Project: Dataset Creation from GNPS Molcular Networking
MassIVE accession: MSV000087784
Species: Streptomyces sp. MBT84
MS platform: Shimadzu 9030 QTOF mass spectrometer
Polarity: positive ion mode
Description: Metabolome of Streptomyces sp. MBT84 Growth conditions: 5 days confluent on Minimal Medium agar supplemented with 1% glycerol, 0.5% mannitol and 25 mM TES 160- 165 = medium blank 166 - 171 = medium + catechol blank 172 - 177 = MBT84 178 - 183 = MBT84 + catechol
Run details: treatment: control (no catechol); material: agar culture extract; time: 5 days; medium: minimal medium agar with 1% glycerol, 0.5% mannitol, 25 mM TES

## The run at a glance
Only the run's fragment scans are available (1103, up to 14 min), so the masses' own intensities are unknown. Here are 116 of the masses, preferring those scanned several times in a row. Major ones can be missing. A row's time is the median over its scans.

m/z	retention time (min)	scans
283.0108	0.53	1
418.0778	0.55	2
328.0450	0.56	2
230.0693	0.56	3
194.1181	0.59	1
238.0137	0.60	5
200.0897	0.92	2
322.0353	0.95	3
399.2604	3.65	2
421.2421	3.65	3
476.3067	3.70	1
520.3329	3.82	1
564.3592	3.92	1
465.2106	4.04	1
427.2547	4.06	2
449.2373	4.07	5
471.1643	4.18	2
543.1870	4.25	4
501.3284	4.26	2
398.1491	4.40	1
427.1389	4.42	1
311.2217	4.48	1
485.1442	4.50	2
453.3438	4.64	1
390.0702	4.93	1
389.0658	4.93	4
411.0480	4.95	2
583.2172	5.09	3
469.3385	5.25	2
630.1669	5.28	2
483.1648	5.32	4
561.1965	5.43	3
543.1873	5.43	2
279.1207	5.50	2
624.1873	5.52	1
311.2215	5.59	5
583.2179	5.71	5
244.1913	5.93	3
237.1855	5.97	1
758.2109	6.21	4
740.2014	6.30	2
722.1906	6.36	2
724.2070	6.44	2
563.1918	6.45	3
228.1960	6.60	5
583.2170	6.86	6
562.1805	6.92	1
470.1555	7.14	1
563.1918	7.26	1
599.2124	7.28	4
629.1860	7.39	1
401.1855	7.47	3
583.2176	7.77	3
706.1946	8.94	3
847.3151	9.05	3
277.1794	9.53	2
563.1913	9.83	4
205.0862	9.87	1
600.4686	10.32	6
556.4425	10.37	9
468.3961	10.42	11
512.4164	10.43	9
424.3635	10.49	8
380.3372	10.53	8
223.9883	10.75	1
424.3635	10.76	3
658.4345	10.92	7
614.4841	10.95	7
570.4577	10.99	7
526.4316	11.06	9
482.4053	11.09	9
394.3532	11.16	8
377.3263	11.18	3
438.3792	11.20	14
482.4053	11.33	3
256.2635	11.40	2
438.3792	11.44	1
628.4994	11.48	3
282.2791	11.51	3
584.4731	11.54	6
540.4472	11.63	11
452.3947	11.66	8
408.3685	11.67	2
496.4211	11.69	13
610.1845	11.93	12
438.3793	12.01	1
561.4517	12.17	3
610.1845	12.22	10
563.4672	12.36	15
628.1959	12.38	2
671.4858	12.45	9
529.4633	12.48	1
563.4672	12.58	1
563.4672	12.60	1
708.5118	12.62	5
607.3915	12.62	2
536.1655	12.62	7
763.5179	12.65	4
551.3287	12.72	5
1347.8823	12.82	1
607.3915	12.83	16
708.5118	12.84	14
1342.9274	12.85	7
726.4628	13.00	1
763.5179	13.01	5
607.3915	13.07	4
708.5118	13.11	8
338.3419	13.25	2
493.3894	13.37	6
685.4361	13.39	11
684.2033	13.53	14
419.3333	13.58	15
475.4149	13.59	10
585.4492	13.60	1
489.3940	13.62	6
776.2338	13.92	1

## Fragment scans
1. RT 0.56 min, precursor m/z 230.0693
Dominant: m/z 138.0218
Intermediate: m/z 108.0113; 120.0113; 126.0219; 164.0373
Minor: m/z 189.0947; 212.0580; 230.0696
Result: TES, C6H15NO6S, [M+H]+, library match (level 2). SMILES O=S(=O)(O)CCNC(CO)(CO)CO A positional isomer or stereoisomer could give the same spectrum.
Fragment ions: 230.0696: precursor | 212.0580: C6H14NO5S+ (H2O lost) | 164.0373: C5H10NO3S+ | 138.0218: C3H8NO3S+ (C3H8O3 lost) | 126.0219: C2H8NO3S+ | 120.0113: C3H6NO2S+ | 108.0113: C2H6NO2S+

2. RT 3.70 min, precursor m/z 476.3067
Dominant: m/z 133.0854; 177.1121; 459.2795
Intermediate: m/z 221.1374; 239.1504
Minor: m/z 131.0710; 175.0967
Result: [M+NH4]+ of C20H42O11, probably decaethylene glycol, OCCOCCOCCOCCOCCOCCOCCOCCOCCOCCO.
Structure candidates for C20H42O11 [M+NH4]+, most likely first: 0.86 decaethylene glycol, OCCOCCOCCOCCOCCOCCOCCOCCOCCOCCO | 0.14 not listed
Fragment ions: 459.2795: C20H43O11+ (NH3 lost) | 239.1504: C13H21NO3+• | 221.1374: C10H21O5+ (piece *CCOCCOCCOCCOCCO) | 177.1121: C8H17O4+ (piece *CCOCCOCCOCCO) | 175.0967: C8H15O4+ | 133.0854: C6H13O3+ (piece *CCOCCOCCO) | 131.0710: C6H11O3+

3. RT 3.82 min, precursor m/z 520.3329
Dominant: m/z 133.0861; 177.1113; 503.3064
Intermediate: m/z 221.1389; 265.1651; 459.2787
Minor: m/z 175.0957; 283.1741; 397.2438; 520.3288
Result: [M+NH4]+ of C22H46O12, probably undecaethylene glycol, OCCOCCOCCOCCOCCOCCOCCOCCOCCOCCOCCO.
Structure candidates for C22H46O12 [M+NH4]+, most likely first: 0.82 undecaethylene glycol, OCCOCCOCCOCCOCCOCCOCCOCCOCCOCCOCCO | 0.18 not listed
Fragment ions: 520.3288: precursor | 503.3064: C22H47O12+ (NH3 lost) | 459.2787: C20H43O11+ (piece *OCCOCCOCCOCCOCCOCCOCCOCCOCCOCCO) | 283.1741: C12H27O7+ (piece *OCCOCCOCCOCCOCCOCCO) | 265.1651: C12H25O6+ (piece *CCOCCOCCOCCOCCOCCO) | 221.1389: C10H21O5+ (piece *CCOCCOCCOCCOCCO) | 177.1113: C8H17O4+ (piece *CCOCCOCCOCCO) | 175.0957: C8H15O4+ | 133.0861: C6H13O3+ (piece *CCOCCOCCO)

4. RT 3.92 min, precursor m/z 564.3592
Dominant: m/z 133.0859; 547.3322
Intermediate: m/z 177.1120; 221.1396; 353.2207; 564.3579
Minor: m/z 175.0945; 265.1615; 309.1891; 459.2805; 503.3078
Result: [M+NH4]+ of C24H50O13, probably dodecaethylene glycol, OCCOCCOCCOCCOCCOCCOCCOCCOCCOCCOCCOCCO.
Structure candidates for C24H50O13 [M+NH4]+, most likely first: 0.79 dodecaethylene glycol, OCCOCCOCCOCCOCCOCCOCCOCCOCCOCCOCCOCCO | 0.21 not listed
Fragment ions: 564.3579: precursor | 547.3322: C24H51O13+ (NH3 lost) | 503.3078: C22H47O12+ (piece *OCCOCCOCCOCCOCCOCCOCCOCCOCCOCCOCCO) | 459.2805: C20H43O11+ (piece *OCCOCCOCCOCCOCCOCCOCCOCCOCCOCCO) | 177.1120: C8H17O4+ (piece *CCOCCOCCOCCO) | 133.0859: C6H13O3+ (piece *CCOCCOCCO)

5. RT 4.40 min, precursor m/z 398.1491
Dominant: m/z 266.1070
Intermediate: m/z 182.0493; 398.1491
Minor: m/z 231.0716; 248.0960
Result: [M+H]+ of C16H23N5O5S, probably 2-Methylthioribosyl-trans-zeatin, CSc1nc(NCC=C(C)CO)c2ncn(C3OC(CO)C(O)C3O)c2n1.
Structure candidates for C16H23N5O5S [M+H]+, most likely first: 0.71 2-Methylthioribosyl-trans-zeatin, CSc1nc(NCC=C(C)CO)c2ncn(C3OC(CO)C(O)C3O)c2n1 | 0.29 not listed
Fragment ions: 398.1491: precursor | 266.1070: C11H16N5OS+ (piece *n1cnc2c(NCC=C(C)CO)nc(SC)nc21) | 182.0493: C6H8N5S+

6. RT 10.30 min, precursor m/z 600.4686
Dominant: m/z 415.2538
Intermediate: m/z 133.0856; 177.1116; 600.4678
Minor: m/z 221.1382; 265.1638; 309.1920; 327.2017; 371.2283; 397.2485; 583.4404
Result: [M+NH4]+ of C30H62O10; probably Polidocanol, CCCCCCCCCCCCOCCOCCOCCOCCOCCOCCOCCOCCOCCO or a near isomer. Likely class: Organooxygen compounds.
Fragment ions: 600.4678: precursor | 415.2538: C18H39O10+ | 371.2283: C16H35O9+ | 221.1382: C10H21O5+ | 177.1116: C8H17O4+ | 133.0856: C6H13O3+

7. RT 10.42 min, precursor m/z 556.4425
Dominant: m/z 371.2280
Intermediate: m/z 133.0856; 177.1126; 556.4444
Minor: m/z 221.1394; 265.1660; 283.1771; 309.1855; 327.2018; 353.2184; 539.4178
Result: [M+NH4]+ of C28H58O9; probably Octaethylene glycol monododecyl ether, CCCCCCCCCCCCOCCOCCOCCOCCOCCOCCOCCOCCO or a near isomer.
Fragment ions: 556.4444: precursor | 371.2280: C16H35O9+ | 327.2018: C14H31O8+ | 177.1126: C8H17O4+ | 133.0856: C6H13O3+

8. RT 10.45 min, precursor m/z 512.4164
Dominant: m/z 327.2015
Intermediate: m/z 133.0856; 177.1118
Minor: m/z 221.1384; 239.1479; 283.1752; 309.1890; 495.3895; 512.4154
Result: C26H58NO8+; most likely C26H54O8 as [M+NH4]+. No structure assigned.
Structure candidates for C26H54O8 [M+NH4]+, most likely first: 0.18 Dodecylheptaglycol, CCCCCCCCCCCCOCCOCCOCCOCCOCCOCCOCCO | 0.07 CCCCCCCCCCC(C)OCCOCCOCCOCCOCCOCCOCCO (in silico) | 0.06 CCCCCCCC(CCCC)OCCOCCOCCOCCOCCOCCOCCO | 0.69 not listed
Fragment ions: 512.4154: precursor | 327.2015: C14H31O8+ | 283.1752: C12H27O7+ | 239.1479: C10H23O6+ | 221.1384: C10H21O5+ | 177.1118: C8H17O4+ | 133.0856: C6H13O3+

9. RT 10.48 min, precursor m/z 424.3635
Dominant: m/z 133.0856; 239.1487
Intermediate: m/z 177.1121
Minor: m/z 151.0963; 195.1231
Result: [M+NH4]+ of C22H46O6; probably Laureth-5, CCCCCCCCCCCCOCCOCCOCCOCCOCCO or a near isomer.
Structure candidates for C22H46O6 [M+NH4]+, most likely first: 0.44 Laureth-5, CCCCCCCCCCCCOCCOCCOCCOCCOCCO | 0.17 CCCCCCCCCCC(C)OCCOCCOCCOCCOCCO | 0.04 CCCCCCCCCC(CC)OCCOCCOCCOCCOCCO | 0.03 CCCCCCCC(CCCC)OCCOCCOCCOCCOCCO | 0.32 not listed
Fragment ions: 239.1487: C10H23O6+ | 195.1231: C8H19O5+ | 151.0963: C6H15O4+

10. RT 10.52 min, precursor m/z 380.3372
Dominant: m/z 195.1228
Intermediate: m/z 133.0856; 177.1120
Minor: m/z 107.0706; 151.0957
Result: [M+NH4]+ of C20H42O5; a weak lead is 3,6,9,12-Tetraoxatetracosan-1-ol, CCCCCCCCCCCCOCCOCCOCCOCCO or something close to it.
Fragment ions: 195.1228: C8H19O5+ | 151.0957: C6H15O4+

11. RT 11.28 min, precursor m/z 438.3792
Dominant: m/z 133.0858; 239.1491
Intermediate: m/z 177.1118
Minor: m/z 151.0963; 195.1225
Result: C23H52NO6+; most likely C23H48O6 as [M+NH4]+. No structure assigned.
Structure candidates for C23H48O6 [M+NH4]+, most likely first: 0.14 CCCCCCCCCCCC(C)OCCOCCOCCOCCOCCO (in silico) | 0.10 2-[2-[2-[2-(2-tridecoxyethoxy)ethoxy]ethoxy]ethoxy]ethanol, CCCCCCCCCCCCCOCCOCCOCCOCCOCCO | 0.76 not listed
Fragment ions: 239.1491: C10H23O6+ | 195.1225: C8H19O5+ | 151.0963: C6H15O4+

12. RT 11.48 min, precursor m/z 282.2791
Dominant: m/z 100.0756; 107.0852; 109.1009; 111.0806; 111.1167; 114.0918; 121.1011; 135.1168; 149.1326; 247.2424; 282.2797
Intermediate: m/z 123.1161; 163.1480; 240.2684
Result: Tentatively the lipid FA 18:1 amide (C18H35NO, [M+H]+).
Fragment ions: 282.2797: precursor | 247.2424: C18H31+ (H2O + NH3 lost) | 240.2684: C16H34N+ (C2H2O lost) | 149.1326: C11H17+ | 135.1168: C10H15+ | 123.1161: C9H15+ | 121.1011: C9H13+ | 114.0918: C6H12NO+ | 111.1167: C8H15+ | 111.0806: C7H11O+ | 109.1009: C8H13+ | 107.0852: C8H11+ | 100.0756: C5H10NO+

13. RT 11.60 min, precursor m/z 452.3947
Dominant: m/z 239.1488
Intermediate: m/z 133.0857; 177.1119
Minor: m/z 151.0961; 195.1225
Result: [M+NH4]+ of C24H50O6; a weak lead is CCCCCCCCCCCCCCOCCOCCOCCOCCOCCO or something close to it.
Structure candidates for C24H50O6 [M+NH4]+, most likely first: 0.43 CCCCCCCCCCCCCCOCCOCCOCCOCCOCCO | 0.05 CCCCCCCCCCCCC(C)OCCOCCOCCOCCOCCO (in silico) | 0.52 not listed
Fragment ions: 239.1488: C10H23O6+ | 195.1225: C8H19O5+ | 151.0961: C6H15O4+

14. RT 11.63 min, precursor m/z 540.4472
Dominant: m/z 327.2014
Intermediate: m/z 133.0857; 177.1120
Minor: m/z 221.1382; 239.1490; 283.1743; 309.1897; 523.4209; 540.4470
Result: C28H62NO8+; most likely C28H58O8 as [M+NH4]+. No structure assigned.
Structure candidates for C28H58O8 [M+NH4]+, most likely first: 0.26 CCCCCCCCCCCCCCOCCOCCOCCOCCOCCOCCOCCO | 0.06 CCCCCCCCCCCCC(C)OCCOCCOCCOCCOCCOCCOCCO (in silico) | 0.68 not listed
Fragment ions: 540.4470: precursor | 327.2014: C14H31O8+ | 283.1743: C12H27O7+

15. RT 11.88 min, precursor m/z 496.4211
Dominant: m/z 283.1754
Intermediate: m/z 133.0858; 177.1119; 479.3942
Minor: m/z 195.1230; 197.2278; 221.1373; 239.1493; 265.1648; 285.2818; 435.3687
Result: C26H58NO7+; most likely C26H54O7 as [M+NH4]+. No structure assigned. Likely class: Organooxygen compounds.
Fragment ions: 479.3942: C26H55O7+ (NH3 lost) | 283.1754: C12H27O7+ | 239.1493: C10H23O6+ | 195.1230: C8H19O5+

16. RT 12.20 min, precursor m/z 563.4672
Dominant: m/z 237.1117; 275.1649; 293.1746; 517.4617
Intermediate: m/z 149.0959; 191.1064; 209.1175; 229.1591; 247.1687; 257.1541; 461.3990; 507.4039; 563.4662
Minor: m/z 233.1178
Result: C35H63O5+; most likely C35H62O5 as [M+H]+. No structure assigned.
Fragment ions: 563.4662: precursor | 517.4617: C34H61O3+ (CH2O2 lost) | 507.4039: C31H55O5+ (C4H8 lost) | 461.3990: C30H53O3+ | 293.1746: C17H25O4+ | 275.1649: C17H23O3+ | 257.1541: C17H21O2+ | 247.1687: C16H23O2+ | 237.1117: C13H17O4+ | 233.1178: C14H17O3+ | 229.1591: C16H21O+ | 209.1175: C12H17O3+ | 191.1064: C12H15O2+ | 149.0959: C10H13O+

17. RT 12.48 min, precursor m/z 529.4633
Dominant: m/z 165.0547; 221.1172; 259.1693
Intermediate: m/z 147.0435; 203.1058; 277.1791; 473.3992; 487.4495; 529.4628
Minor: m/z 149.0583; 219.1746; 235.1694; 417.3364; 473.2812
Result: [M+H]+ of C35H60O3; a weak lead is CCCCCCCCCCCCCCCCCCOC(=O)C=Cc1cc(C(C)(C)C)c(O)c(C(C)(C)C)c1 or something close to it.
Fragment ions: 529.4628: precursor | 487.4495: C33H59O2+ (C2H2O lost) | 473.3992: C31H53O3+ (C4H8 lost) | 417.3364: C27H45O3+ | 277.1791: C17H25O3+ | 259.1693: C17H23O2+ | 235.1694: C15H23O2+ | 221.1172: C13H17O3+ | 219.1746: C15H23O+ | 203.1058: C13H15O2+ | 165.0547: C9H9O3+ | 147.0435: C9H7O2+

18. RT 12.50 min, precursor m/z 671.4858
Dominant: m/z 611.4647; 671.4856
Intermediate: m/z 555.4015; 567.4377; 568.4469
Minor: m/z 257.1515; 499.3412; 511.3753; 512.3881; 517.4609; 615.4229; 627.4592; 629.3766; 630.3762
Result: C39H68NaO7+; most likely C39H68O7 as [M+Na]+. No structure assigned.
Structure candidates for C39H68O7 [M+Na]+, most likely first: 0.26 Uvaricin, CCCCCCCCCCC(OC(C)=O)C1CCC(C2CCC(C(O)CCCCCCCCCCCCC3=CC(C)OC3=O)O2)O1 | 0.03 CCCCCCCCCCCCC(OC(C)=O)C1CCC(C(CCCCCCCCCCCCC2=CC(C)OC2=O)OC(C)=O)O1 | 0.71 not listed
Fragment ions: 671.4856: precursor | 611.4647: C37H64NaO5+ (C2H4O2 lost) | 567.4377: C35H60NaO4+ | 555.4015: C33H56NaO5+ | 511.3753: C31H52NaO4+ | 257.1515: C15H22NaO2+

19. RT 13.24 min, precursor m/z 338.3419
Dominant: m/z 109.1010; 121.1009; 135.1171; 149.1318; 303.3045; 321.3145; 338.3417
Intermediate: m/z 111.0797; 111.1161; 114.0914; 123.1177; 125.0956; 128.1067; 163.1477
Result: [M+H]+ of C22H43NO. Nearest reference: FA 22:1 amide; the fit is partial.
Fragment ions: 338.3417: precursor | 321.3145: C22H41O+ (NH3 lost) | 303.3045: C22H39+ (H2O + NH3 lost) | 163.1477: C12H19+ | 149.1318: C11H17+ | 135.1171: C10H15+ | 128.1067: C7H14NO+ | 125.0956: C8H13O+ | 123.1177: C9H15+ | 121.1009: C9H13+ | 114.0914: C6H12NO+ | 111.1161: C8H15+ | 109.1010: C8H13+

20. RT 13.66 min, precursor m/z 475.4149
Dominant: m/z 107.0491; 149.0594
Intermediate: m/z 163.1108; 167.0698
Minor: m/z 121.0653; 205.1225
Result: [M+H]+ of C31H54O3; probably octadecyl 3-(3-tert-butyl-4-hydroxyphenyl)propanoate, CCCCCCCCCCCCCCCCCCOC(=O)CCc1ccc(O)c(C(C)(C)C)c1 or a near isomer.
Fragment ions: 205.1225: C13H17O2+ | 167.0698: C9H11O3+ | 163.1108: C11H15O+ | 149.0594: C9H9O2+ | 121.0653: C8H9O+ | 107.0491: C7H7O+

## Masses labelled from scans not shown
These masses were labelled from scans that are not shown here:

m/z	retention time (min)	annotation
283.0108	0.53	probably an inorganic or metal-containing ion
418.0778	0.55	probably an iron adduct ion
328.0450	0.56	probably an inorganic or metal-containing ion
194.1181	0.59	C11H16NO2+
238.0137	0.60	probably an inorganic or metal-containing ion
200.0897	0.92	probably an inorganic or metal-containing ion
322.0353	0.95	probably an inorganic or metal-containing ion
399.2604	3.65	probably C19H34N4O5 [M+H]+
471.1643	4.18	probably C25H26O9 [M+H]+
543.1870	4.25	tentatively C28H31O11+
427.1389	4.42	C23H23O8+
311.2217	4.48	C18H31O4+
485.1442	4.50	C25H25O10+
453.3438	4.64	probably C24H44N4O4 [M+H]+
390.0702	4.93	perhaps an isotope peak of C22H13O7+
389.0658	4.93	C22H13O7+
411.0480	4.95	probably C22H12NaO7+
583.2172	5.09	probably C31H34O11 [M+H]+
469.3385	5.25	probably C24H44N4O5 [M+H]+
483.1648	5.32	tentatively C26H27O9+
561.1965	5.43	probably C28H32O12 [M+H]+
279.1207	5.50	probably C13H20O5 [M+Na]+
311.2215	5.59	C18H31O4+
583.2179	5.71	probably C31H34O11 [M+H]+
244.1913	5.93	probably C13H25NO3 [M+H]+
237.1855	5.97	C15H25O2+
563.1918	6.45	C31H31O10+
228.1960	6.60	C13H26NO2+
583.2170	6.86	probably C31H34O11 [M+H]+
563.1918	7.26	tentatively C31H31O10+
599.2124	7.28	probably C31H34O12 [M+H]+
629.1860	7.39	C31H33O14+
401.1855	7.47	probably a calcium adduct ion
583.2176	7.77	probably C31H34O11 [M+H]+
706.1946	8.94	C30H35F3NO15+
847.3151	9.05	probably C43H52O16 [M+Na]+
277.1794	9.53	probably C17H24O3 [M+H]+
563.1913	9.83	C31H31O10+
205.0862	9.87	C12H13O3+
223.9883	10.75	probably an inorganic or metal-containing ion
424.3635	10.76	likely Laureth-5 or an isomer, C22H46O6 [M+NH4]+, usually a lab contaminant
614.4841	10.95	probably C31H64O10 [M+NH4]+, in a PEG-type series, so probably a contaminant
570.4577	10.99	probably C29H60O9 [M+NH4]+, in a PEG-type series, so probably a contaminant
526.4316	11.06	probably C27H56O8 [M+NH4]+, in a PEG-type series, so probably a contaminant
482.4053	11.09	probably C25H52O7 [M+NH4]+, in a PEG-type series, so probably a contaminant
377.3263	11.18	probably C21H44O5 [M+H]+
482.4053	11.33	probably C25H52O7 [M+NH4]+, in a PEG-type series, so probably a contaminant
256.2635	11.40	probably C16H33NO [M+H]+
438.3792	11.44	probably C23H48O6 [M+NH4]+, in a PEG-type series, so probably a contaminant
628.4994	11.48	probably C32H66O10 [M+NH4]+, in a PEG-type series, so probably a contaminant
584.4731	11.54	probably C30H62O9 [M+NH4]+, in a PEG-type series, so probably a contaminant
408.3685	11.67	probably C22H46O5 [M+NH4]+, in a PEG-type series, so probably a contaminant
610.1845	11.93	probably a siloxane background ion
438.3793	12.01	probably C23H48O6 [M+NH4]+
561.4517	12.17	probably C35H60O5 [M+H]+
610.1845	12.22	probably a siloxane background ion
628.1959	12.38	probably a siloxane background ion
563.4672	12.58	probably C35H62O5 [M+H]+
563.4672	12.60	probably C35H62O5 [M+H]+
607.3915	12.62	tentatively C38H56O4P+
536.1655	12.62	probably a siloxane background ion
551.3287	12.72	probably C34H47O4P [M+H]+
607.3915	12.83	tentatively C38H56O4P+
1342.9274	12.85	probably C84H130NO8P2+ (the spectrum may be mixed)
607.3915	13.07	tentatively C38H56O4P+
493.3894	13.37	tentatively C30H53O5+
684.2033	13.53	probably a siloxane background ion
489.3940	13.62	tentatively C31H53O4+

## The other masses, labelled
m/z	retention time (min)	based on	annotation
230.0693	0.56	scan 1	putatively TES, C6H15NO6S [M+H]+, usually a lab contaminant
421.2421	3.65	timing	probably [M+Na]+ of the molecule that gives 399.2604 (C19H34N4O5)
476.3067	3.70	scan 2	likely decaethylene glycol, C20H42O11 [M+NH4]+, usually a lab contaminant
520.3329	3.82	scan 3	likely undecaethylene glycol, C22H46O12 [M+NH4]+, usually a lab contaminant
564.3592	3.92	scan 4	likely dodecaethylene glycol, C24H50O13 [M+NH4]+, usually a lab contaminant
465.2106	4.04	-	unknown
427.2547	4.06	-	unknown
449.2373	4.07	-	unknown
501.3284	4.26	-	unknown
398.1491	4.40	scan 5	likely 2-Methylthioribosyl-trans-zeatin, C16H23N5O5S [M+H]+
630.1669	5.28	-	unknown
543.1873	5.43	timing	probably [M+H-H2O]+ of the molecule that gives 561.1965 (C28H32O12)
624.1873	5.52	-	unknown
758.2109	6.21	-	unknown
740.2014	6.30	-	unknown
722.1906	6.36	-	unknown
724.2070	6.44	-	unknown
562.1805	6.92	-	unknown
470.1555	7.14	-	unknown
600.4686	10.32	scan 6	likely Polidocanol or an isomer, C30H62O10 [M+NH4]+, usually a lab contaminant
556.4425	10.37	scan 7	likely Octaethylene glycol monododecyl ether or an isomer, C28H58O9 [M+NH4]+, usually a lab contaminant
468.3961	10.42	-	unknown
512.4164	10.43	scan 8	probably C26H54O8 [M+NH4]+
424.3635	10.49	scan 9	likely Laureth-5 or an isomer, C22H46O6 [M+NH4]+, usually a lab contaminant
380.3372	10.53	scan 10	tentatively 3,6,9,12-Tetraoxatetracosan-1-ol or an isomer, C20H42O5 [M+NH4]+, usually a lab contaminant
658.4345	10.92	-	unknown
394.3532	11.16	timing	probably [M+NH4]+ of the molecule that gives 377.3263 (C21H44O5)
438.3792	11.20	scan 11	probably C23H48O6 [M+NH4]+, in a PEG-type series, so probably a contaminant
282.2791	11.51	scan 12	tentatively FA 18:1 amide, C18H35NO [M+H]+, usually a lab contaminant
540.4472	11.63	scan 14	probably C28H58O8 [M+NH4]+, in a PEG-type series, so probably a contaminant
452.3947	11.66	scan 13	tentatively CCCCCCCCCCCCCCOCCOCCOCCOCCOCCO or an isomer, C24H50O6 [M+NH4]+, usually a lab contaminant
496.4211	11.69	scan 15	probably C26H54O7 [M+NH4]+, in a PEG-type series, so probably a contaminant
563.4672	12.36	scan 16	probably C35H62O5 [M+H]+
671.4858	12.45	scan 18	probably C39H68O7 [M+Na]+
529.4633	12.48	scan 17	tentatively CCCCCCCCCCCCCCCCCCOC(=O)C=Cc1cc(C(C)(C)C)c(O)c(C(C)(C)C)c1 or an isomer, C35H60O3 [M+H]+, usually a lab contaminant
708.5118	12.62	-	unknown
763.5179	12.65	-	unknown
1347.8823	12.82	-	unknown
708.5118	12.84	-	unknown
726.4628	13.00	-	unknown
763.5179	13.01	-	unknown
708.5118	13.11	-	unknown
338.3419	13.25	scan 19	tentatively FA 22:1 amide or an isomer, C22H43NO [M+H]+, usually a lab contaminant
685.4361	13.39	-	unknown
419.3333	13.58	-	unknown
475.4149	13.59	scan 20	likely octadecyl 3-(3-tert-butyl-4-hydroxyphenyl)propanoate or an isomer, C31H54O3 [M+H]+, usually a lab contaminant
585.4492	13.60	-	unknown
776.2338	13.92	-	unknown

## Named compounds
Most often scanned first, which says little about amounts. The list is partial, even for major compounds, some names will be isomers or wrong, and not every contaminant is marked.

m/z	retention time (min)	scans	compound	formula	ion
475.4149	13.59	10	likely octadecyl 3-(3-tert-butyl-4-hydroxyphenyl)propanoate or an isomer, usually a lab contaminant	C31H54O3	[M+H]+
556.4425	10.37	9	likely Octaethylene glycol monododecyl ether or an isomer, usually a lab contaminant	C28H58O9	[M+NH4]+
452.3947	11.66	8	tentatively CCCCCCCCCCCCCCOCCOCCOCCOCCOCCO or an isomer, usually a lab contaminant	C24H50O6	[M+NH4]+
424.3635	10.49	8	likely Laureth-5 or an isomer, usually a lab contaminant	C22H46O6	[M+NH4]+
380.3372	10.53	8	tentatively 3,6,9,12-Tetraoxatetracosan-1-ol or an isomer, usually a lab contaminant	C20H42O5	[M+NH4]+
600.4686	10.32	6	likely Polidocanol or an isomer, usually a lab contaminant	C30H62O10	[M+NH4]+
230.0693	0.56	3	putatively TES, usually a lab contaminant	C6H15NO6S	[M+H]+
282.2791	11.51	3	tentatively FA 18:1 amide, usually a lab contaminant	C18H35NO	[M+H]+
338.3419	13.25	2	tentatively FA 22:1 amide or an isomer, usually a lab contaminant	C22H43NO	[M+H]+
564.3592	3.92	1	likely dodecaethylene glycol, usually a lab contaminant	C24H50O13	[M+NH4]+
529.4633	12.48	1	tentatively CCCCCCCCCCCCCCCCCCOC(=O)C=Cc1cc(C(C)(C)C)c(O)c(C(C)(C)C)c1 or an isomer, usually a lab contaminant	C35H60O3	[M+H]+
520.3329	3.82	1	likely undecaethylene glycol, usually a lab contaminant	C22H46O12	[M+NH4]+
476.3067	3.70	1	likely decaethylene glycol, usually a lab contaminant	C20H42O11	[M+NH4]+
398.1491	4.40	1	likely 2-Methylthioribosyl-trans-zeatin	C16H23N5O5S	[M+H]+